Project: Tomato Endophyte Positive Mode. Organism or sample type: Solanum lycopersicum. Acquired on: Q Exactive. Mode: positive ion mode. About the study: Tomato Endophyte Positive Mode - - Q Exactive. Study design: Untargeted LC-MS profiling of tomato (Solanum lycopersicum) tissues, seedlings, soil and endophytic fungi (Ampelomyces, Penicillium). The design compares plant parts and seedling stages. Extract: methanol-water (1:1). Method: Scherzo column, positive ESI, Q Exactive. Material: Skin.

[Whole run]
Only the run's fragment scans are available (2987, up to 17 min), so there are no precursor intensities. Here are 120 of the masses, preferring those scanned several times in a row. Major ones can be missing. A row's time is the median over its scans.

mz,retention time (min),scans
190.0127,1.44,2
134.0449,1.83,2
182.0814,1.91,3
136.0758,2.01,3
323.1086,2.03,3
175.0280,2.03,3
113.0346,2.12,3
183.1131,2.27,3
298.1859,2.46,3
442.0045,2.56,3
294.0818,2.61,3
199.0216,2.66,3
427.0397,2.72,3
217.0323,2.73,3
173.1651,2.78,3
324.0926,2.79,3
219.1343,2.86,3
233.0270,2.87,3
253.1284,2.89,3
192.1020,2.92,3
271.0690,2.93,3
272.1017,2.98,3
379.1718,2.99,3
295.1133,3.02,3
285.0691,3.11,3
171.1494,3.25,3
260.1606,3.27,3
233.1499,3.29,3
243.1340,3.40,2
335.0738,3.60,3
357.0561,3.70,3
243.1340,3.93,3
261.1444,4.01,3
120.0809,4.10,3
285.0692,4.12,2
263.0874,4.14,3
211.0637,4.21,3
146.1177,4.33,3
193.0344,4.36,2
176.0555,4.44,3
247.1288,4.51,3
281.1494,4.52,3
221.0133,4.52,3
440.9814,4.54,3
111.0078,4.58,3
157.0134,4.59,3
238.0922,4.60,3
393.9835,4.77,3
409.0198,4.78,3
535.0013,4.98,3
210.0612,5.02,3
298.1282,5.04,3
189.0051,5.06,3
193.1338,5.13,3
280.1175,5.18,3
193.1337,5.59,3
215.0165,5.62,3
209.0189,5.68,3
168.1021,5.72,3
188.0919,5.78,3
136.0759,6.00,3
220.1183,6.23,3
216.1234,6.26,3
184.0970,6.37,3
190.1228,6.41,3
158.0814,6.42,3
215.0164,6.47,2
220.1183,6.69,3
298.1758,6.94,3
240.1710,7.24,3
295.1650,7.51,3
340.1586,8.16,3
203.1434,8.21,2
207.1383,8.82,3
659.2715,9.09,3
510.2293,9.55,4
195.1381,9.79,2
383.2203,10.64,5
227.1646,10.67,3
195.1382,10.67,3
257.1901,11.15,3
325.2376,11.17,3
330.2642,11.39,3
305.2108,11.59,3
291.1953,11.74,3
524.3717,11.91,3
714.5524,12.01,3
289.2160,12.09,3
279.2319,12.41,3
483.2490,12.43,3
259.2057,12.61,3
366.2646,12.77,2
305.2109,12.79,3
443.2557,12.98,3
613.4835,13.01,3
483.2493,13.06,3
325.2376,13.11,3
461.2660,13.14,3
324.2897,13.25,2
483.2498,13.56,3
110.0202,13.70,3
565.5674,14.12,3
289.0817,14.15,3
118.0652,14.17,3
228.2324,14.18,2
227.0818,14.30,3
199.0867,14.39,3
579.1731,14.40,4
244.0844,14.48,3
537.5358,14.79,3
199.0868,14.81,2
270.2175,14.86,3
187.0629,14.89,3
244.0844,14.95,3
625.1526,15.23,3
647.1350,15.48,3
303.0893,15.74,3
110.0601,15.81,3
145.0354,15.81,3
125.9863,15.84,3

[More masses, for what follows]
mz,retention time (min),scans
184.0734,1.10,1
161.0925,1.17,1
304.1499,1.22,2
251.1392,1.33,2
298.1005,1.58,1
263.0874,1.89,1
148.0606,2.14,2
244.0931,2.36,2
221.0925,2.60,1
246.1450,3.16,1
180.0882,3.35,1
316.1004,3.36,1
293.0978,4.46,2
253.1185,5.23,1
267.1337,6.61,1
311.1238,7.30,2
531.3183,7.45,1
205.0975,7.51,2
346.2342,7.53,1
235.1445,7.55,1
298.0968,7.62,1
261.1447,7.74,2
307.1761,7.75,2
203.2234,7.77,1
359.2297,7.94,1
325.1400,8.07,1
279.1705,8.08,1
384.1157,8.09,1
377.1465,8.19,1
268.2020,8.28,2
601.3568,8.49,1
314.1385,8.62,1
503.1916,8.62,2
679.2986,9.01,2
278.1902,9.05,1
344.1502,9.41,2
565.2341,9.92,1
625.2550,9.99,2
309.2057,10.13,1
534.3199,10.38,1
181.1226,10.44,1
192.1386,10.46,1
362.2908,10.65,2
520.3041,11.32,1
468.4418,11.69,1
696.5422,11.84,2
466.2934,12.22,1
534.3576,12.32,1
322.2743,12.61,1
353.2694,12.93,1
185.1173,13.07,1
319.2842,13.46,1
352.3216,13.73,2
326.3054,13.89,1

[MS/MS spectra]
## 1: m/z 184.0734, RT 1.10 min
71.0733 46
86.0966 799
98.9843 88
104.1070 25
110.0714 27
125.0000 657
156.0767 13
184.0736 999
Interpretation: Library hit: Phosphocholine; C5H15NO4P; [M]+; C[N+](C)(C)CCOP(=O)(O)O. Class: Organic nitrogen compounds / Organonitrogen compounds.

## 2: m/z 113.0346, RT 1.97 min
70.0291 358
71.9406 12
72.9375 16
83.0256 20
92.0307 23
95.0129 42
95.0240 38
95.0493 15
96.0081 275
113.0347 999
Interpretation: Assigned ions: 96.0081 C4H2NO2+, 95.0240 C4H3N2O+, 70.0291 C3H4NO+. [M+H]+ of Uracil (C4H4N2O2); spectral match. [nH]1c(=O)cc[nH]c1=O. Compound class: Organoheterocyclic compounds > Diazines.

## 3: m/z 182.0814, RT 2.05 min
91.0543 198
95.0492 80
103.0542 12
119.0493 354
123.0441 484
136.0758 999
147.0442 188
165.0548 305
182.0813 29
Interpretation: Putatively Tyrosine (C9H11NO3, [M+H]+): c1(CC(N)C(=O)O)ccc(O)cc1. (Organic acids and derivatives > Carboxylic acids and derivatives)

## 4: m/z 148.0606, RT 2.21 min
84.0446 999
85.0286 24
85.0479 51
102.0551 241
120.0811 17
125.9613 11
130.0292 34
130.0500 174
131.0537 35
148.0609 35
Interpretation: Neutral losses: H2O (water) to 130.0500, CH2O2 (formic acid (or H2O + CO)) to 102.0551. Neutral formula C5H9NO4 ([M+H]+); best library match glutamic acid, SMILES NC(CCC(=O)O)C(=O)O. (Carboxylic acids and derivatives)

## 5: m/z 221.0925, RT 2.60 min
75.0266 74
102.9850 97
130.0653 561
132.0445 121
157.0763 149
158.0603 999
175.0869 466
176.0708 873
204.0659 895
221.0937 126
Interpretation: Precursor loses NH3 to 204.0659, CH3NO to 176.0708, CH2O2 to 175.0869, CH2O2 + H2O to 157.0763. [M+H]+ of C11H12N2O3; best candidate, uncertain: Oxindolylalanine, NC(CC1C(=O)Nc2ccccc21)C(=O)O. Estimated probability 0.60.
Possible structures for C11H12N2O3 [M+H]+ (probability): Oxindolylalanine, NC(CC1C(=O)Nc2ccccc21)C(=O)O: 0.60; 2-amino-3-(5-hydroxy-1H-indol-4-yl)propanoic acid, NC(Cc1c(O)ccc2[nH]ccc12)C(=O)O: 0.04; 3-(4-oxo-2,3-dihydro-1H-quinazolin-2-yl)propanoic acid, O=C(O)CCC1NC(=O)c2ccccc2N1: 0.03; not listed: 0.33

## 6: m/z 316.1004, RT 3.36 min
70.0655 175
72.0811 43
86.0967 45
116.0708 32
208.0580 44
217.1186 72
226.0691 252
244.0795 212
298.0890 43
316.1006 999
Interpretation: Peaks explained: 244.0795 C8H15NNaO6+, 226.0691 C8H13NNaO5+, 208.0580 C8H11NNaO4+. C11H19NO8, [M+Na]+: N-Acetylmuramic Acid or an isomer (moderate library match). CC(=O)NC1C(O)OC(CO)C(O)C1OC(C)C(=O)O. Belongs to Organic oxygen compounds / Organooxygen compounds.

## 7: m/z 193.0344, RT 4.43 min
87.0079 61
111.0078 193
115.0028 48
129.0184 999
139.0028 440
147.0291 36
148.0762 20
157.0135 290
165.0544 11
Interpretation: Level 2: Citric acid | C6H8O7 | [M+H]+ | O=C(O)CC(O)(CC(=O)O)C(=O)O. Class: Organic acids and derivatives / Carboxylic acids and derivatives.

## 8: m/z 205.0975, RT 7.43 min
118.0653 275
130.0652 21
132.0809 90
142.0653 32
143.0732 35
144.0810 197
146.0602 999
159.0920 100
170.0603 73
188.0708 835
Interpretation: The precursor loses H3N (ammonia) to 188.0708. Level 2: Tryptophan | C11H12N2O2 | [M+H]+ | NC(Cc1c[nH]c2ccccc12)C(=O)O Ambiguous: O=C(O)CNCc1c[nH]c2ccccc12 fits too. (Organoheterocyclic compounds > Indoles and derivatives)

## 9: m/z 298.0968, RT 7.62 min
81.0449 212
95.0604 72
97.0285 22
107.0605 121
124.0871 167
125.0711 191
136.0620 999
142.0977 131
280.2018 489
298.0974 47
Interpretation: Assigned product ions: 136.0620 C5H6N5+, 125.0711 C6H9N2O+, 81.0449 C4H5N2+. [M+H]+ of C11H15N5O3S; best candidate, uncertain: 5'-methylthioadenosine, CSCC1OC(n2cnc3c(N)ncnc32)C(O)C1O. Estimated probability 0.61. Class: 5'-deoxyribonucleosides.
Possible structures for C11H15N5O3S [M+H]+ (probability): 5'-methylthioadenosine, CSCC1OC(n2cnc3c(N)ncnc32)C(O)C1O: 0.61; CSCC1OCC(O)(n2cnc3c(N)ncnc32)C1O: 0.03; not listed: 0.36

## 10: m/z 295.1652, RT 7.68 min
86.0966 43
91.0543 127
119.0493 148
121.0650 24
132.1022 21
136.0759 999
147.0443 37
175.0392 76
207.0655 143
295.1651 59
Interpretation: Fragment formulas: 207.0655 C11H11O4+, 136.0759 C8H10NO+, 119.0493 C8H7O+. H-Tyr-Leu-OH, CC(C)CC(NC(=O)C(N)Cc1ccc(O)cc1)C(=O)O or a close isomer (C15H22N2O4, [M+H]+). Estimated probability 0.93. Class: Carboxylic acids and derivatives.
Possible structures for C15H22N2O4 [M+H]+ (probability): H-Tyr-Leu-OH, CC(C)CC(NC(=O)C(N)Cc1ccc(O)cc1)C(=O)O: 0.39; H-Tyr-Ile-OH, CCC(C)C(NC(=O)C(N)Cc1ccc(O)cc1)C(=O)O: 0.09; not listed: 0.52

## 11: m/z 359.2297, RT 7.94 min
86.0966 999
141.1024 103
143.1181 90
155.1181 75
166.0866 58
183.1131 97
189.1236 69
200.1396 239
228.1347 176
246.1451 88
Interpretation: Peaks explained: 228.1347 C10H18N3O3+, 200.1396 C9H18N3O2+, 141.1024 C7H13N2O+, 86.0966 C5H12N+. [M+H]+ of C16H30N4O5; a weak lead is Leu-Asn-Ile, CCC(C)C(NC(=O)C(CC(N)=O)NC(=O)C(N)CC(C)C)C(=O)O or something close to it. Estimated probability 0.52.
Possible structures for C16H30N4O5 [M+H]+ (probability): Leu-Asn-Ile, CCC(C)C(NC(=O)C(CC(N)=O)NC(=O)C(N)CC(C)C)C(=O)O: 0.17; Ile-Asn-Ile, CCC(C)C(N)C(=O)NC(CC(N)=O)C(=O)NC(C(=O)O)C(C)CC: 0.12; Ile-Asn-Leu, CCC(C)C(N)C(=O)NC(CC(N)=O)C(=O)NC(CC(C)C)C(=O)O: 0.07; Leu-Asn-Leu, CC(C)CC(N)C(=O)NC(CC(N)=O)C(=O)NC(CC(C)C)C(=O)O: 0.06; not listed: 0.58

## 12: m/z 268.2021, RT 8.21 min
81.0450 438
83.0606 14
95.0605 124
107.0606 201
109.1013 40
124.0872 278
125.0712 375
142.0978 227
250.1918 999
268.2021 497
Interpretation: Precursor loses H2O to 250.1918. Fragments: 250.1918 C14H24N3O+, 125.0712 C6H9N2O+, 124.0872 C6H10N3+, 81.0450 C4H5N2+. [M+H]+ of C14H25N3O2; best candidate, uncertain: CCCCCCCC(=O)NC(CO)Cc1cnc[nH]1. Estimated probability 0.64. Class: Fatty Acyls.
Possible structures for C14H25N3O2 [M+H]+ (probability): CCCCCCCC(=O)NC(CO)Cc1cnc[nH]1: 0.64; not listed: 0.36

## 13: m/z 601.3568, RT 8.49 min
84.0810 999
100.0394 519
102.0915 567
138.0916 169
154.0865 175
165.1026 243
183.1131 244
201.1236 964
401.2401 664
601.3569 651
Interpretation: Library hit: deferrioxamine E; C27H48N6O9; [M+H]+; O=C1CCC(=O)N(O)CCCCCNC(=O)CCC(=O)N(O)CCCCCNC(=O)CCC(=O)N(O)CCCCCN1. Belongs to Phenylpropanoids and polyketides > Macrolactams.

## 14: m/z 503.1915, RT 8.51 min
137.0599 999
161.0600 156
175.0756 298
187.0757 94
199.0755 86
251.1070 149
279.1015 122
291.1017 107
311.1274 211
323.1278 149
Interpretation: [M+H-H2O]+ of Dehydrodiconiferyl alcohol 4-O-beta-D-glucopyranoside (C26H32O11); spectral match. COc1cc(C2Oc3c(OC)cc(C=CCO)cc3C2CO)ccc1OC1OC(CO)C(O)C(O)C1O Stereochemistry is not determined. Class: Phenylpropanoids and polyketides > 2-arylbenzofuran flavonoids.

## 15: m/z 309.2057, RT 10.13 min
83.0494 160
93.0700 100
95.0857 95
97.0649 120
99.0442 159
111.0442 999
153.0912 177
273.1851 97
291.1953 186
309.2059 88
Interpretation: Precursor loses H2O to 291.1953. A weak lead: FA 18:4;O2, C18H28O4, [M+H]+. Estimated probability 0.56.

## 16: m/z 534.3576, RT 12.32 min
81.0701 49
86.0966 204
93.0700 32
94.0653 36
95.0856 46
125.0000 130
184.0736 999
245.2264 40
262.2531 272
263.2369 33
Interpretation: Assigned ions: 262.2531 C18H32N+, 184.0736 C5H15NO4P+, 86.0966 C5H12N+. Level 3: LPC 19:2 | C27H52NO7P | [M+H]+.

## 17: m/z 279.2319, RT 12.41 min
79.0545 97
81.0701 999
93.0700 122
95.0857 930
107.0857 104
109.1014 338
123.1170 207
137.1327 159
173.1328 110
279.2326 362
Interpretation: C18H30O2, seen as [M+H]+: FA 18:3. Double-bond position and branching are not determined. (fatty acid)

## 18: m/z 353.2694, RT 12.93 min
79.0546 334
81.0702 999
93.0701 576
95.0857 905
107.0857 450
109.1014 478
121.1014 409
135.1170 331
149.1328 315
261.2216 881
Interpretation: Fragments: 261.2216 C18H29O+, 95.0857 C7H11+, 81.0702 C6H9+. A weak lead: MG 18:3, C21H36O4, [M+H]+. Estimated probability 0.57.

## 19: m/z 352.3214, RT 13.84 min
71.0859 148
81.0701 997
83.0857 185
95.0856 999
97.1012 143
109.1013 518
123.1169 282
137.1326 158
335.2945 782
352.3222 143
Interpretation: Precursor loses NH3 to 335.2945. Fragments: 335.2945 C22H39O2+, 109.1013 C8H13+, 95.0856 C7H11+, 81.0701 C6H9+. A weak lead: FA 22:3, C22H38O2, [M+NH4]+. Estimated probability 0.55.

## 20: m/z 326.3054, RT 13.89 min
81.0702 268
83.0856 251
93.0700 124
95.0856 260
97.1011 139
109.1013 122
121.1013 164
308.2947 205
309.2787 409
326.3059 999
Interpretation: Precursor loses NH3 to 309.2787, H2O to 308.2947. A weak lead: NAE 18:1, C20H39NO2, [M+H]+. Estimated probability 0.52.

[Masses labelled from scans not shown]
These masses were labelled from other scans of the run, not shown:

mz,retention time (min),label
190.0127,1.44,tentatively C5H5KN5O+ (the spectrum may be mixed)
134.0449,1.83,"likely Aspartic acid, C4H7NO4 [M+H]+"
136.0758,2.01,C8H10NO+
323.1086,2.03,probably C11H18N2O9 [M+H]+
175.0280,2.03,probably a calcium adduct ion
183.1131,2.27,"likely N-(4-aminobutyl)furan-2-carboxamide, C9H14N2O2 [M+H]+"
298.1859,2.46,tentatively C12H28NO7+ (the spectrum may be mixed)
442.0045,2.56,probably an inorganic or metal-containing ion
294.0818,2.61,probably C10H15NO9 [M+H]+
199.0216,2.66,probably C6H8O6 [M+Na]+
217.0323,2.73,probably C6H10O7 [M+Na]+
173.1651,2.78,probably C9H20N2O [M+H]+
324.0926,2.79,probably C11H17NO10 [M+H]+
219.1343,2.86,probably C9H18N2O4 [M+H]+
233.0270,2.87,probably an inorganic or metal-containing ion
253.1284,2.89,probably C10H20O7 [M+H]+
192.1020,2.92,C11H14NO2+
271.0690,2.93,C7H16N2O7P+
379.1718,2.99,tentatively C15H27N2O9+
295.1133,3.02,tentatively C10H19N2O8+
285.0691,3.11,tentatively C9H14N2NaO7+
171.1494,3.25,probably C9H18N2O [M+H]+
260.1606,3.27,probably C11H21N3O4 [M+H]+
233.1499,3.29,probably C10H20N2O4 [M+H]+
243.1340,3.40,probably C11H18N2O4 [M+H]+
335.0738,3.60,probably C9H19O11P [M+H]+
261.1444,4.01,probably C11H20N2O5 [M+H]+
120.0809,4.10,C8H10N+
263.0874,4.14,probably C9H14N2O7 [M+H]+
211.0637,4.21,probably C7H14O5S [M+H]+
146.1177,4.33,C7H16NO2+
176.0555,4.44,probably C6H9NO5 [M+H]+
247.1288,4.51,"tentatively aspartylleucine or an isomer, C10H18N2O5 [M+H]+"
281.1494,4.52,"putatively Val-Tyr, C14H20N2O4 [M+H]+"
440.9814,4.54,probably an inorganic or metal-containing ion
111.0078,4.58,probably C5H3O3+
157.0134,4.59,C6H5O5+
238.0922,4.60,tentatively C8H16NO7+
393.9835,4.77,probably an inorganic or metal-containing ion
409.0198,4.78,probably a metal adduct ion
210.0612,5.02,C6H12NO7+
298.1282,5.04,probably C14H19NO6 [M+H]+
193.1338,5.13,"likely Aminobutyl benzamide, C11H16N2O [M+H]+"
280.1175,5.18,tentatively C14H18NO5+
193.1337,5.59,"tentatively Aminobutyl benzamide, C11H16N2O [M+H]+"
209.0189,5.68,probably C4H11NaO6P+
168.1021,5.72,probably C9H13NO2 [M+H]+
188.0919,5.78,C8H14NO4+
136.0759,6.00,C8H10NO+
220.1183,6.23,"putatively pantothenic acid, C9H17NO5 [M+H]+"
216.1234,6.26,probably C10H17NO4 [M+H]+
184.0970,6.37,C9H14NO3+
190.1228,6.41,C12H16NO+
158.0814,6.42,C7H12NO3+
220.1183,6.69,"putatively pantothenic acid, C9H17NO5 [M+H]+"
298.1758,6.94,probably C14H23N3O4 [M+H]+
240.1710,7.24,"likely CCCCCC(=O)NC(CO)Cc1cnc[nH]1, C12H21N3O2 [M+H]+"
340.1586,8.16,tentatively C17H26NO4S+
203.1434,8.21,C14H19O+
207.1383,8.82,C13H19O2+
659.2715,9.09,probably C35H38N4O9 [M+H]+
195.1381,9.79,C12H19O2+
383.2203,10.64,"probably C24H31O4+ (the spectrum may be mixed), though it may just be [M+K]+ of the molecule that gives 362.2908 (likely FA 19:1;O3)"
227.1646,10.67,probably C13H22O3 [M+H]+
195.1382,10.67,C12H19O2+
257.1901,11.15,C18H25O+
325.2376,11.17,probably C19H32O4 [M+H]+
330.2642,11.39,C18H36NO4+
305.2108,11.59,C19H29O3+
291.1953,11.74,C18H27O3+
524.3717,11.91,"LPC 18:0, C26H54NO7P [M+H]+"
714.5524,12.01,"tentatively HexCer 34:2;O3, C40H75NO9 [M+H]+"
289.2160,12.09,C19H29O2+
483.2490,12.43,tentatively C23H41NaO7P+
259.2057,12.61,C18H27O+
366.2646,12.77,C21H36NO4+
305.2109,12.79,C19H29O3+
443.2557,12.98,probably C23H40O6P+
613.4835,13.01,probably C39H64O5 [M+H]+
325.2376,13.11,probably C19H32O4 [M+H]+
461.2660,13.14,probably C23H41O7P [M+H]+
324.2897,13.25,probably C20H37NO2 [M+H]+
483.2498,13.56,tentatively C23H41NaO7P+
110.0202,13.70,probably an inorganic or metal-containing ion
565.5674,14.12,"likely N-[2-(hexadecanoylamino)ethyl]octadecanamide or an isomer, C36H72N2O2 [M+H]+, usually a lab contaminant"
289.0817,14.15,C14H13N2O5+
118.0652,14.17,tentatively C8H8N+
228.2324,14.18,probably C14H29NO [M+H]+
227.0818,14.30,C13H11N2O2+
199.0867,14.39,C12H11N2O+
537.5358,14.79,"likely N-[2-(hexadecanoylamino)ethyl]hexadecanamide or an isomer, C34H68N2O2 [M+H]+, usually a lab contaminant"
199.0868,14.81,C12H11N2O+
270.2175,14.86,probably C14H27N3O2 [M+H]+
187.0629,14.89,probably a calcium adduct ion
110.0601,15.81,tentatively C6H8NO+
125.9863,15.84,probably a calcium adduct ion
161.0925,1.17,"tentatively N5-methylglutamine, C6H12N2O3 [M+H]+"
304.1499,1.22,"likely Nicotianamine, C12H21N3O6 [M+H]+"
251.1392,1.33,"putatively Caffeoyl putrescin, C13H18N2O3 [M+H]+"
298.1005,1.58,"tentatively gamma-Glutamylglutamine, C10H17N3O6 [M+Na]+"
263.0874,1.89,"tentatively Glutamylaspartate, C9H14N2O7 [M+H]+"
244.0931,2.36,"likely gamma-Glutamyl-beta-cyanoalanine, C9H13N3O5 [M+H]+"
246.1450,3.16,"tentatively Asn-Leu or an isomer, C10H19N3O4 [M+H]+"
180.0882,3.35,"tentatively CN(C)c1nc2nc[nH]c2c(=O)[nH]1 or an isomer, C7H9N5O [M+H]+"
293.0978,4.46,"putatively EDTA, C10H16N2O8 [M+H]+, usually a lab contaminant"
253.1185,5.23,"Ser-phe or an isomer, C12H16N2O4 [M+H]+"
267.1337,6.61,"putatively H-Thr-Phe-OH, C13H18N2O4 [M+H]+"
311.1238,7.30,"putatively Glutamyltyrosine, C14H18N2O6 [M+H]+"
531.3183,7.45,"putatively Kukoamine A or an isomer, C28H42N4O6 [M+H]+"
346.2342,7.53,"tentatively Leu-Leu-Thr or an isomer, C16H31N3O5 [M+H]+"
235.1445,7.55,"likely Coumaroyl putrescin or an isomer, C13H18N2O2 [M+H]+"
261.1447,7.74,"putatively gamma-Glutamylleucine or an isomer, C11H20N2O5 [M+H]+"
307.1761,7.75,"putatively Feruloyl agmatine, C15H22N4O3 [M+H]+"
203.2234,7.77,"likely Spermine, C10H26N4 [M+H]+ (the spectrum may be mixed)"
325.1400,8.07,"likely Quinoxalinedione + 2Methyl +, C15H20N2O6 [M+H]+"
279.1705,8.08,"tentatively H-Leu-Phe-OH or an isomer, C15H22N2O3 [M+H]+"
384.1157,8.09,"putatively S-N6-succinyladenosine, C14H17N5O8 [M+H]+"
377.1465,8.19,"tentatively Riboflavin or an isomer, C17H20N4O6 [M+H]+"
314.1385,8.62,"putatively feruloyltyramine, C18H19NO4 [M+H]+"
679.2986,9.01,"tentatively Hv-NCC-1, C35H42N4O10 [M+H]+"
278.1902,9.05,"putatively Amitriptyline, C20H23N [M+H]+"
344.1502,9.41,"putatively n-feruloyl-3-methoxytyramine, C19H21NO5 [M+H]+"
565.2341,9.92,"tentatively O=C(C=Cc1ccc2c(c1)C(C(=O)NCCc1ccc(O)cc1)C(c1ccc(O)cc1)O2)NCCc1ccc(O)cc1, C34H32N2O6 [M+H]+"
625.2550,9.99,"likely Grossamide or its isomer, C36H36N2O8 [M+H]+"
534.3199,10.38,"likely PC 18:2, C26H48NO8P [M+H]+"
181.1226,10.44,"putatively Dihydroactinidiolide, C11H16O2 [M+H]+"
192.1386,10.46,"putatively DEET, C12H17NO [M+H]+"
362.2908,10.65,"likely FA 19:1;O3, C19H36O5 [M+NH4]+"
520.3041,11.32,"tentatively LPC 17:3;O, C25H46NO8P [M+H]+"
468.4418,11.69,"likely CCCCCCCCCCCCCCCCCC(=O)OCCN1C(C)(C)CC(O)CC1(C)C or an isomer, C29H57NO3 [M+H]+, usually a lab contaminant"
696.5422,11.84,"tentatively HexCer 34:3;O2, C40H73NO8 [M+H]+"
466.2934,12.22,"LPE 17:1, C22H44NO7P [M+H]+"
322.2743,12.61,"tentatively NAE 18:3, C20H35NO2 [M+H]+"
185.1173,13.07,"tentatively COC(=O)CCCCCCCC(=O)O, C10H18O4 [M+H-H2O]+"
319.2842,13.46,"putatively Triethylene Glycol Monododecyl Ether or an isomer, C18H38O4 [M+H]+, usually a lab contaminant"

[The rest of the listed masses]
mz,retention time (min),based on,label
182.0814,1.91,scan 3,"putatively Tyrosine, C9H11NO3 [M+H]+"
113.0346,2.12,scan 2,"putatively Uracil, C4H4N2O2 [M+H]+"
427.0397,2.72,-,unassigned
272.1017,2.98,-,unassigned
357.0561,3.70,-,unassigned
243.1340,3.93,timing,probably [M+H-H2O]+ of the molecule that gives 261.1444 (C11H20N2O5)
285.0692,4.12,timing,probably [M+Na]+ of the molecule that gives 263.0874 (C9H14N2O7)
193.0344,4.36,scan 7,"putatively Citric acid, C6H8O7 [M+H]+"
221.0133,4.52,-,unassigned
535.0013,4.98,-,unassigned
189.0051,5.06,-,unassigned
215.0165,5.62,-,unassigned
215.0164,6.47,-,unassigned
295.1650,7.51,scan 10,"H-Tyr-Leu-OH or an isomer, C15H22N2O4 [M+H]+"
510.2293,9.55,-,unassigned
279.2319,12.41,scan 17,"putatively FA 18:3, C18H30O2 [M+H]+"
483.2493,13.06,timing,probably [M+Na]+ of the molecule that gives 461.2660 (C23H41O7P)
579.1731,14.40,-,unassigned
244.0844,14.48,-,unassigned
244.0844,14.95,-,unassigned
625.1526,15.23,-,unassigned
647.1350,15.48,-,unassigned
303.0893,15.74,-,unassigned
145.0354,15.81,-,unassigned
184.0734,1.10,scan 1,"putatively Phosphocholine, C5H15NO4P [M]+"
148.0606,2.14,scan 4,"putatively glutamic acid, C5H9NO4 [M+H]+"
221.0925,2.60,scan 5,"tentatively Oxindolylalanine, C11H12N2O3 [M+H]+"
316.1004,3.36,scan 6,"tentatively N-Acetylmuramic Acid or an isomer, C11H19NO8 [M+Na]+"
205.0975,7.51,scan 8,"putatively Tryptophan or an isomer, C11H12N2O2 [M+H]+"
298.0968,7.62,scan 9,"tentatively 5'-methylthioadenosine, C11H15N5O3S [M+H]+"
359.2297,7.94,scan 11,"tentatively Leu-Asn-Ile or an isomer, C16H30N4O5 [M+H]+"
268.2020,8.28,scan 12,"tentatively CCCCCCCC(=O)NC(CO)Cc1cnc[nH]1, C14H25N3O2 [M+H]+"
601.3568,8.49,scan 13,"putatively deferrioxamine E, C27H48N6O9 [M+H]+"
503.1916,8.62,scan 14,"putatively Dehydrodiconiferyl alcohol 4-O-beta-D-glucopyranoside or an isomer, C26H32O11 [M+H-H2O]+"
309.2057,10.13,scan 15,"tentatively FA 18:4;O2, C18H28O4 [M+H]+"
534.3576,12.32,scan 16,"LPC 19:2, C27H52NO7P [M+H]+"
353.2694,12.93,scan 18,"tentatively MG 18:3, C21H36O4 [M+H]+"
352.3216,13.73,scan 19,"tentatively FA 22:3, C22H38O2 [M+NH4]+"
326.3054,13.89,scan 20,"tentatively NAE 18:1, C20H39NO2 [M+H]+"

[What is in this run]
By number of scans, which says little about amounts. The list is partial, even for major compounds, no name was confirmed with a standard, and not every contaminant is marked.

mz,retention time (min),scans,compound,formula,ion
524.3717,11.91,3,LPC 18:0,C26H54NO7P,[M+H]+
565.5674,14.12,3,"likely N-[2-(hexadecanoylamino)ethyl]octadecanamide or an isomer, usually a lab contaminant",C36H72N2O2,[M+H]+
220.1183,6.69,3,putatively pantothenic acid,C9H17NO5,[M+H]+
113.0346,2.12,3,putatively Uracil,C4H4N2O2,[M+H]+
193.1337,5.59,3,tentatively Aminobutyl benzamide,C11H16N2O,[M+H]+
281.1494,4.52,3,putatively Val-Tyr,C14H20N2O4,[M+H]+
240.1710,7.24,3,likely CCCCCC(=O)NC(CO)Cc1cnc[nH]1,C12H21N3O2,[M+H]+
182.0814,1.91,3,putatively Tyrosine,C9H11NO3,[M+H]+
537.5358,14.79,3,"likely N-[2-(hexadecanoylamino)ethyl]hexadecanamide or an isomer, usually a lab contaminant",C34H68N2O2,[M+H]+
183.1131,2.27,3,likely N-(4-aminobutyl)furan-2-carboxamide,C9H14N2O2,[M+H]+
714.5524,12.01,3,tentatively HexCer 34:2;O3,C40H75NO9,[M+H]+
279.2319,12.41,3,putatively FA 18:3,C18H30O2,[M+H]+
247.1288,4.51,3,tentatively aspartylleucine or an isomer,C10H18N2O5,[M+H]+
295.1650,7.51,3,H-Tyr-Leu-OH or an isomer,C15H22N2O4,[M+H]+
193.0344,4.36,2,putatively Citric acid,C6H8O7,[M+H]+
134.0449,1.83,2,likely Aspartic acid,C4H7NO4,[M+H]+
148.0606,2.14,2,putatively glutamic acid,C5H9NO4,[M+H]+
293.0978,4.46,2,"putatively EDTA, usually a lab contaminant",C10H16N2O8,[M+H]+
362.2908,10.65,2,likely FA 19:1;O3,C19H36O5,[M+NH4]+
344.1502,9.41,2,putatively n-feruloyl-3-methoxytyramine,C19H21NO5,[M+H]+
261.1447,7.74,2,putatively gamma-Glutamylleucine or an isomer,C11H20N2O5,[M+H]+
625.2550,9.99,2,likely Grossamide or its isomer,C36H36N2O8,[M+H]+
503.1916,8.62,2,putatively Dehydrodiconiferyl alcohol 4-O-beta-D-glucopyranoside or an isomer,C26H32O11,[M+H-H2O]+
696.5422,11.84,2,tentatively HexCer 34:3;O2,C40H73NO8,[M+H]+
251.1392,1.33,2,putatively Caffeoyl putrescin,C13H18N2O3,[M+H]+
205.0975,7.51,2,putatively Tryptophan or an isomer,C11H12N2O2,[M+H]+
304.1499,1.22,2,likely Nicotianamine,C12H21N3O6,[M+H]+
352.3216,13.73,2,tentatively FA 22:3,C22H38O2,[M+NH4]+
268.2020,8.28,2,tentatively CCCCCCCC(=O)NC(CO)Cc1cnc[nH]1,C14H25N3O2,[M+H]+
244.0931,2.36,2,likely gamma-Glutamyl-beta-cyanoalanine,C9H13N3O5,[M+H]+
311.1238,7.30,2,putatively Glutamyltyrosine,C14H18N2O6,[M+H]+
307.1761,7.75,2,putatively Feruloyl agmatine,C15H22N4O3,[M+H]+
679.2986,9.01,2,tentatively Hv-NCC-1,C35H42N4O10,[M+H]+
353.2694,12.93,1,tentatively MG 18:3,C21H36O4,[M+H]+
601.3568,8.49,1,putatively deferrioxamine E,C27H48N6O9,[M+H]+
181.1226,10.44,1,putatively Dihydroactinidiolide,C11H16O2,[M+H]+
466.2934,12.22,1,LPE 17:1,C22H44NO7P,[M+H]+
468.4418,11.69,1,"likely CCCCCCCCCCCCCCCCCC(=O)OCCN1C(C)(C)CC(O)CC1(C)C or an isomer, usually a lab contaminant",C29H57NO3,[M+H]+
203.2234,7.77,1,likely Spermine (the spectrum may be mixed),C10H26N4,[M+H]+
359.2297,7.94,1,tentatively Leu-Asn-Ile or an isomer,C16H30N4O5,[M+H]+
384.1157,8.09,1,putatively S-N6-succinyladenosine,C14H17N5O8,[M+H]+
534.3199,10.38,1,likely PC 18:2,C26H48NO8P,[M+H]+
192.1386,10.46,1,putatively DEET,C12H17NO,[M+H]+
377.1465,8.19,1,tentatively Riboflavin or an isomer,C17H20N4O6,[M+H]+
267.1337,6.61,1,putatively H-Thr-Phe-OH,C13H18N2O4,[M+H]+
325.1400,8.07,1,likely Quinoxalinedione + 2Methyl +,C15H20N2O6,[M+H]+
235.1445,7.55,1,likely Coumaroyl putrescin or an isomer,C13H18N2O2,[M+H]+
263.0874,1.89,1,tentatively Glutamylaspartate,C9H14N2O7,[M+H]+
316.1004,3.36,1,tentatively N-Acetylmuramic Acid or an isomer,C11H19NO8,[M+Na]+
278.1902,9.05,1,putatively Amitriptyline,C20H23N,[M+H]+
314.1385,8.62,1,putatively feruloyltyramine,C18H19NO4,[M+H]+
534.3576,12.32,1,LPC 19:2,C27H52NO7P,[M+H]+
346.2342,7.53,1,tentatively Leu-Leu-Thr or an isomer,C16H31N3O5,[M+H]+
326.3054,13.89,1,tentatively NAE 18:1,C20H39NO2,[M+H]+
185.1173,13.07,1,tentatively COC(=O)CCCCCCCC(=O)O,C10H18O4,[M+H-H2O]+
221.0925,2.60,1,tentatively Oxindolylalanine,C11H12N2O3,[M+H]+
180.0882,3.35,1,tentatively CN(C)c1nc2nc[nH]c2c(=O)[nH]1 or an isomer,C7H9N5O,[M+H]+
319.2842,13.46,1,"putatively Triethylene Glycol Monododecyl Ether or an isomer, usually a lab contaminant",C18H38O4,[M+H]+
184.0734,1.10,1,putatively Phosphocholine,C5H15NO4P,[M]+
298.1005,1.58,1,tentatively gamma-Glutamylglutamine,C10H17N3O6,[M+Na]+
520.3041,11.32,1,tentatively LPC 17:3;O,C25H46NO8P,[M+H]+
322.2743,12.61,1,tentatively NAE 18:3,C20H35NO2,[M+H]+
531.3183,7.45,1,putatively Kukoamine A or an isomer,C28H42N4O6,[M+H]+
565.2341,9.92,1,tentatively O=C(C=Cc1ccc2c(c1)C(C(=O)NCCc1ccc(O)cc1)C(c1ccc(O)cc1)O2)NCCc1ccc(O)cc1,C34H32N2O6,[M+H]+
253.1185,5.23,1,Ser-phe or an isomer,C12H16N2O4,[M+H]+
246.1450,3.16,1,tentatively Asn-Leu or an isomer,C10H19N3O4,[M+H]+
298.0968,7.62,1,tentatively 5'-methylthioadenosine,C11H15N5O3S,[M+H]+
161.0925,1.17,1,tentatively N5-methylglutamine,C6H12N2O3,[M+H]+
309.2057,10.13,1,tentatively FA 18:4;O2,C18H28O4,[M+H]+
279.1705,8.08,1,tentatively H-Leu-Phe-OH or an isomer,C15H22N2O3,[M+H]+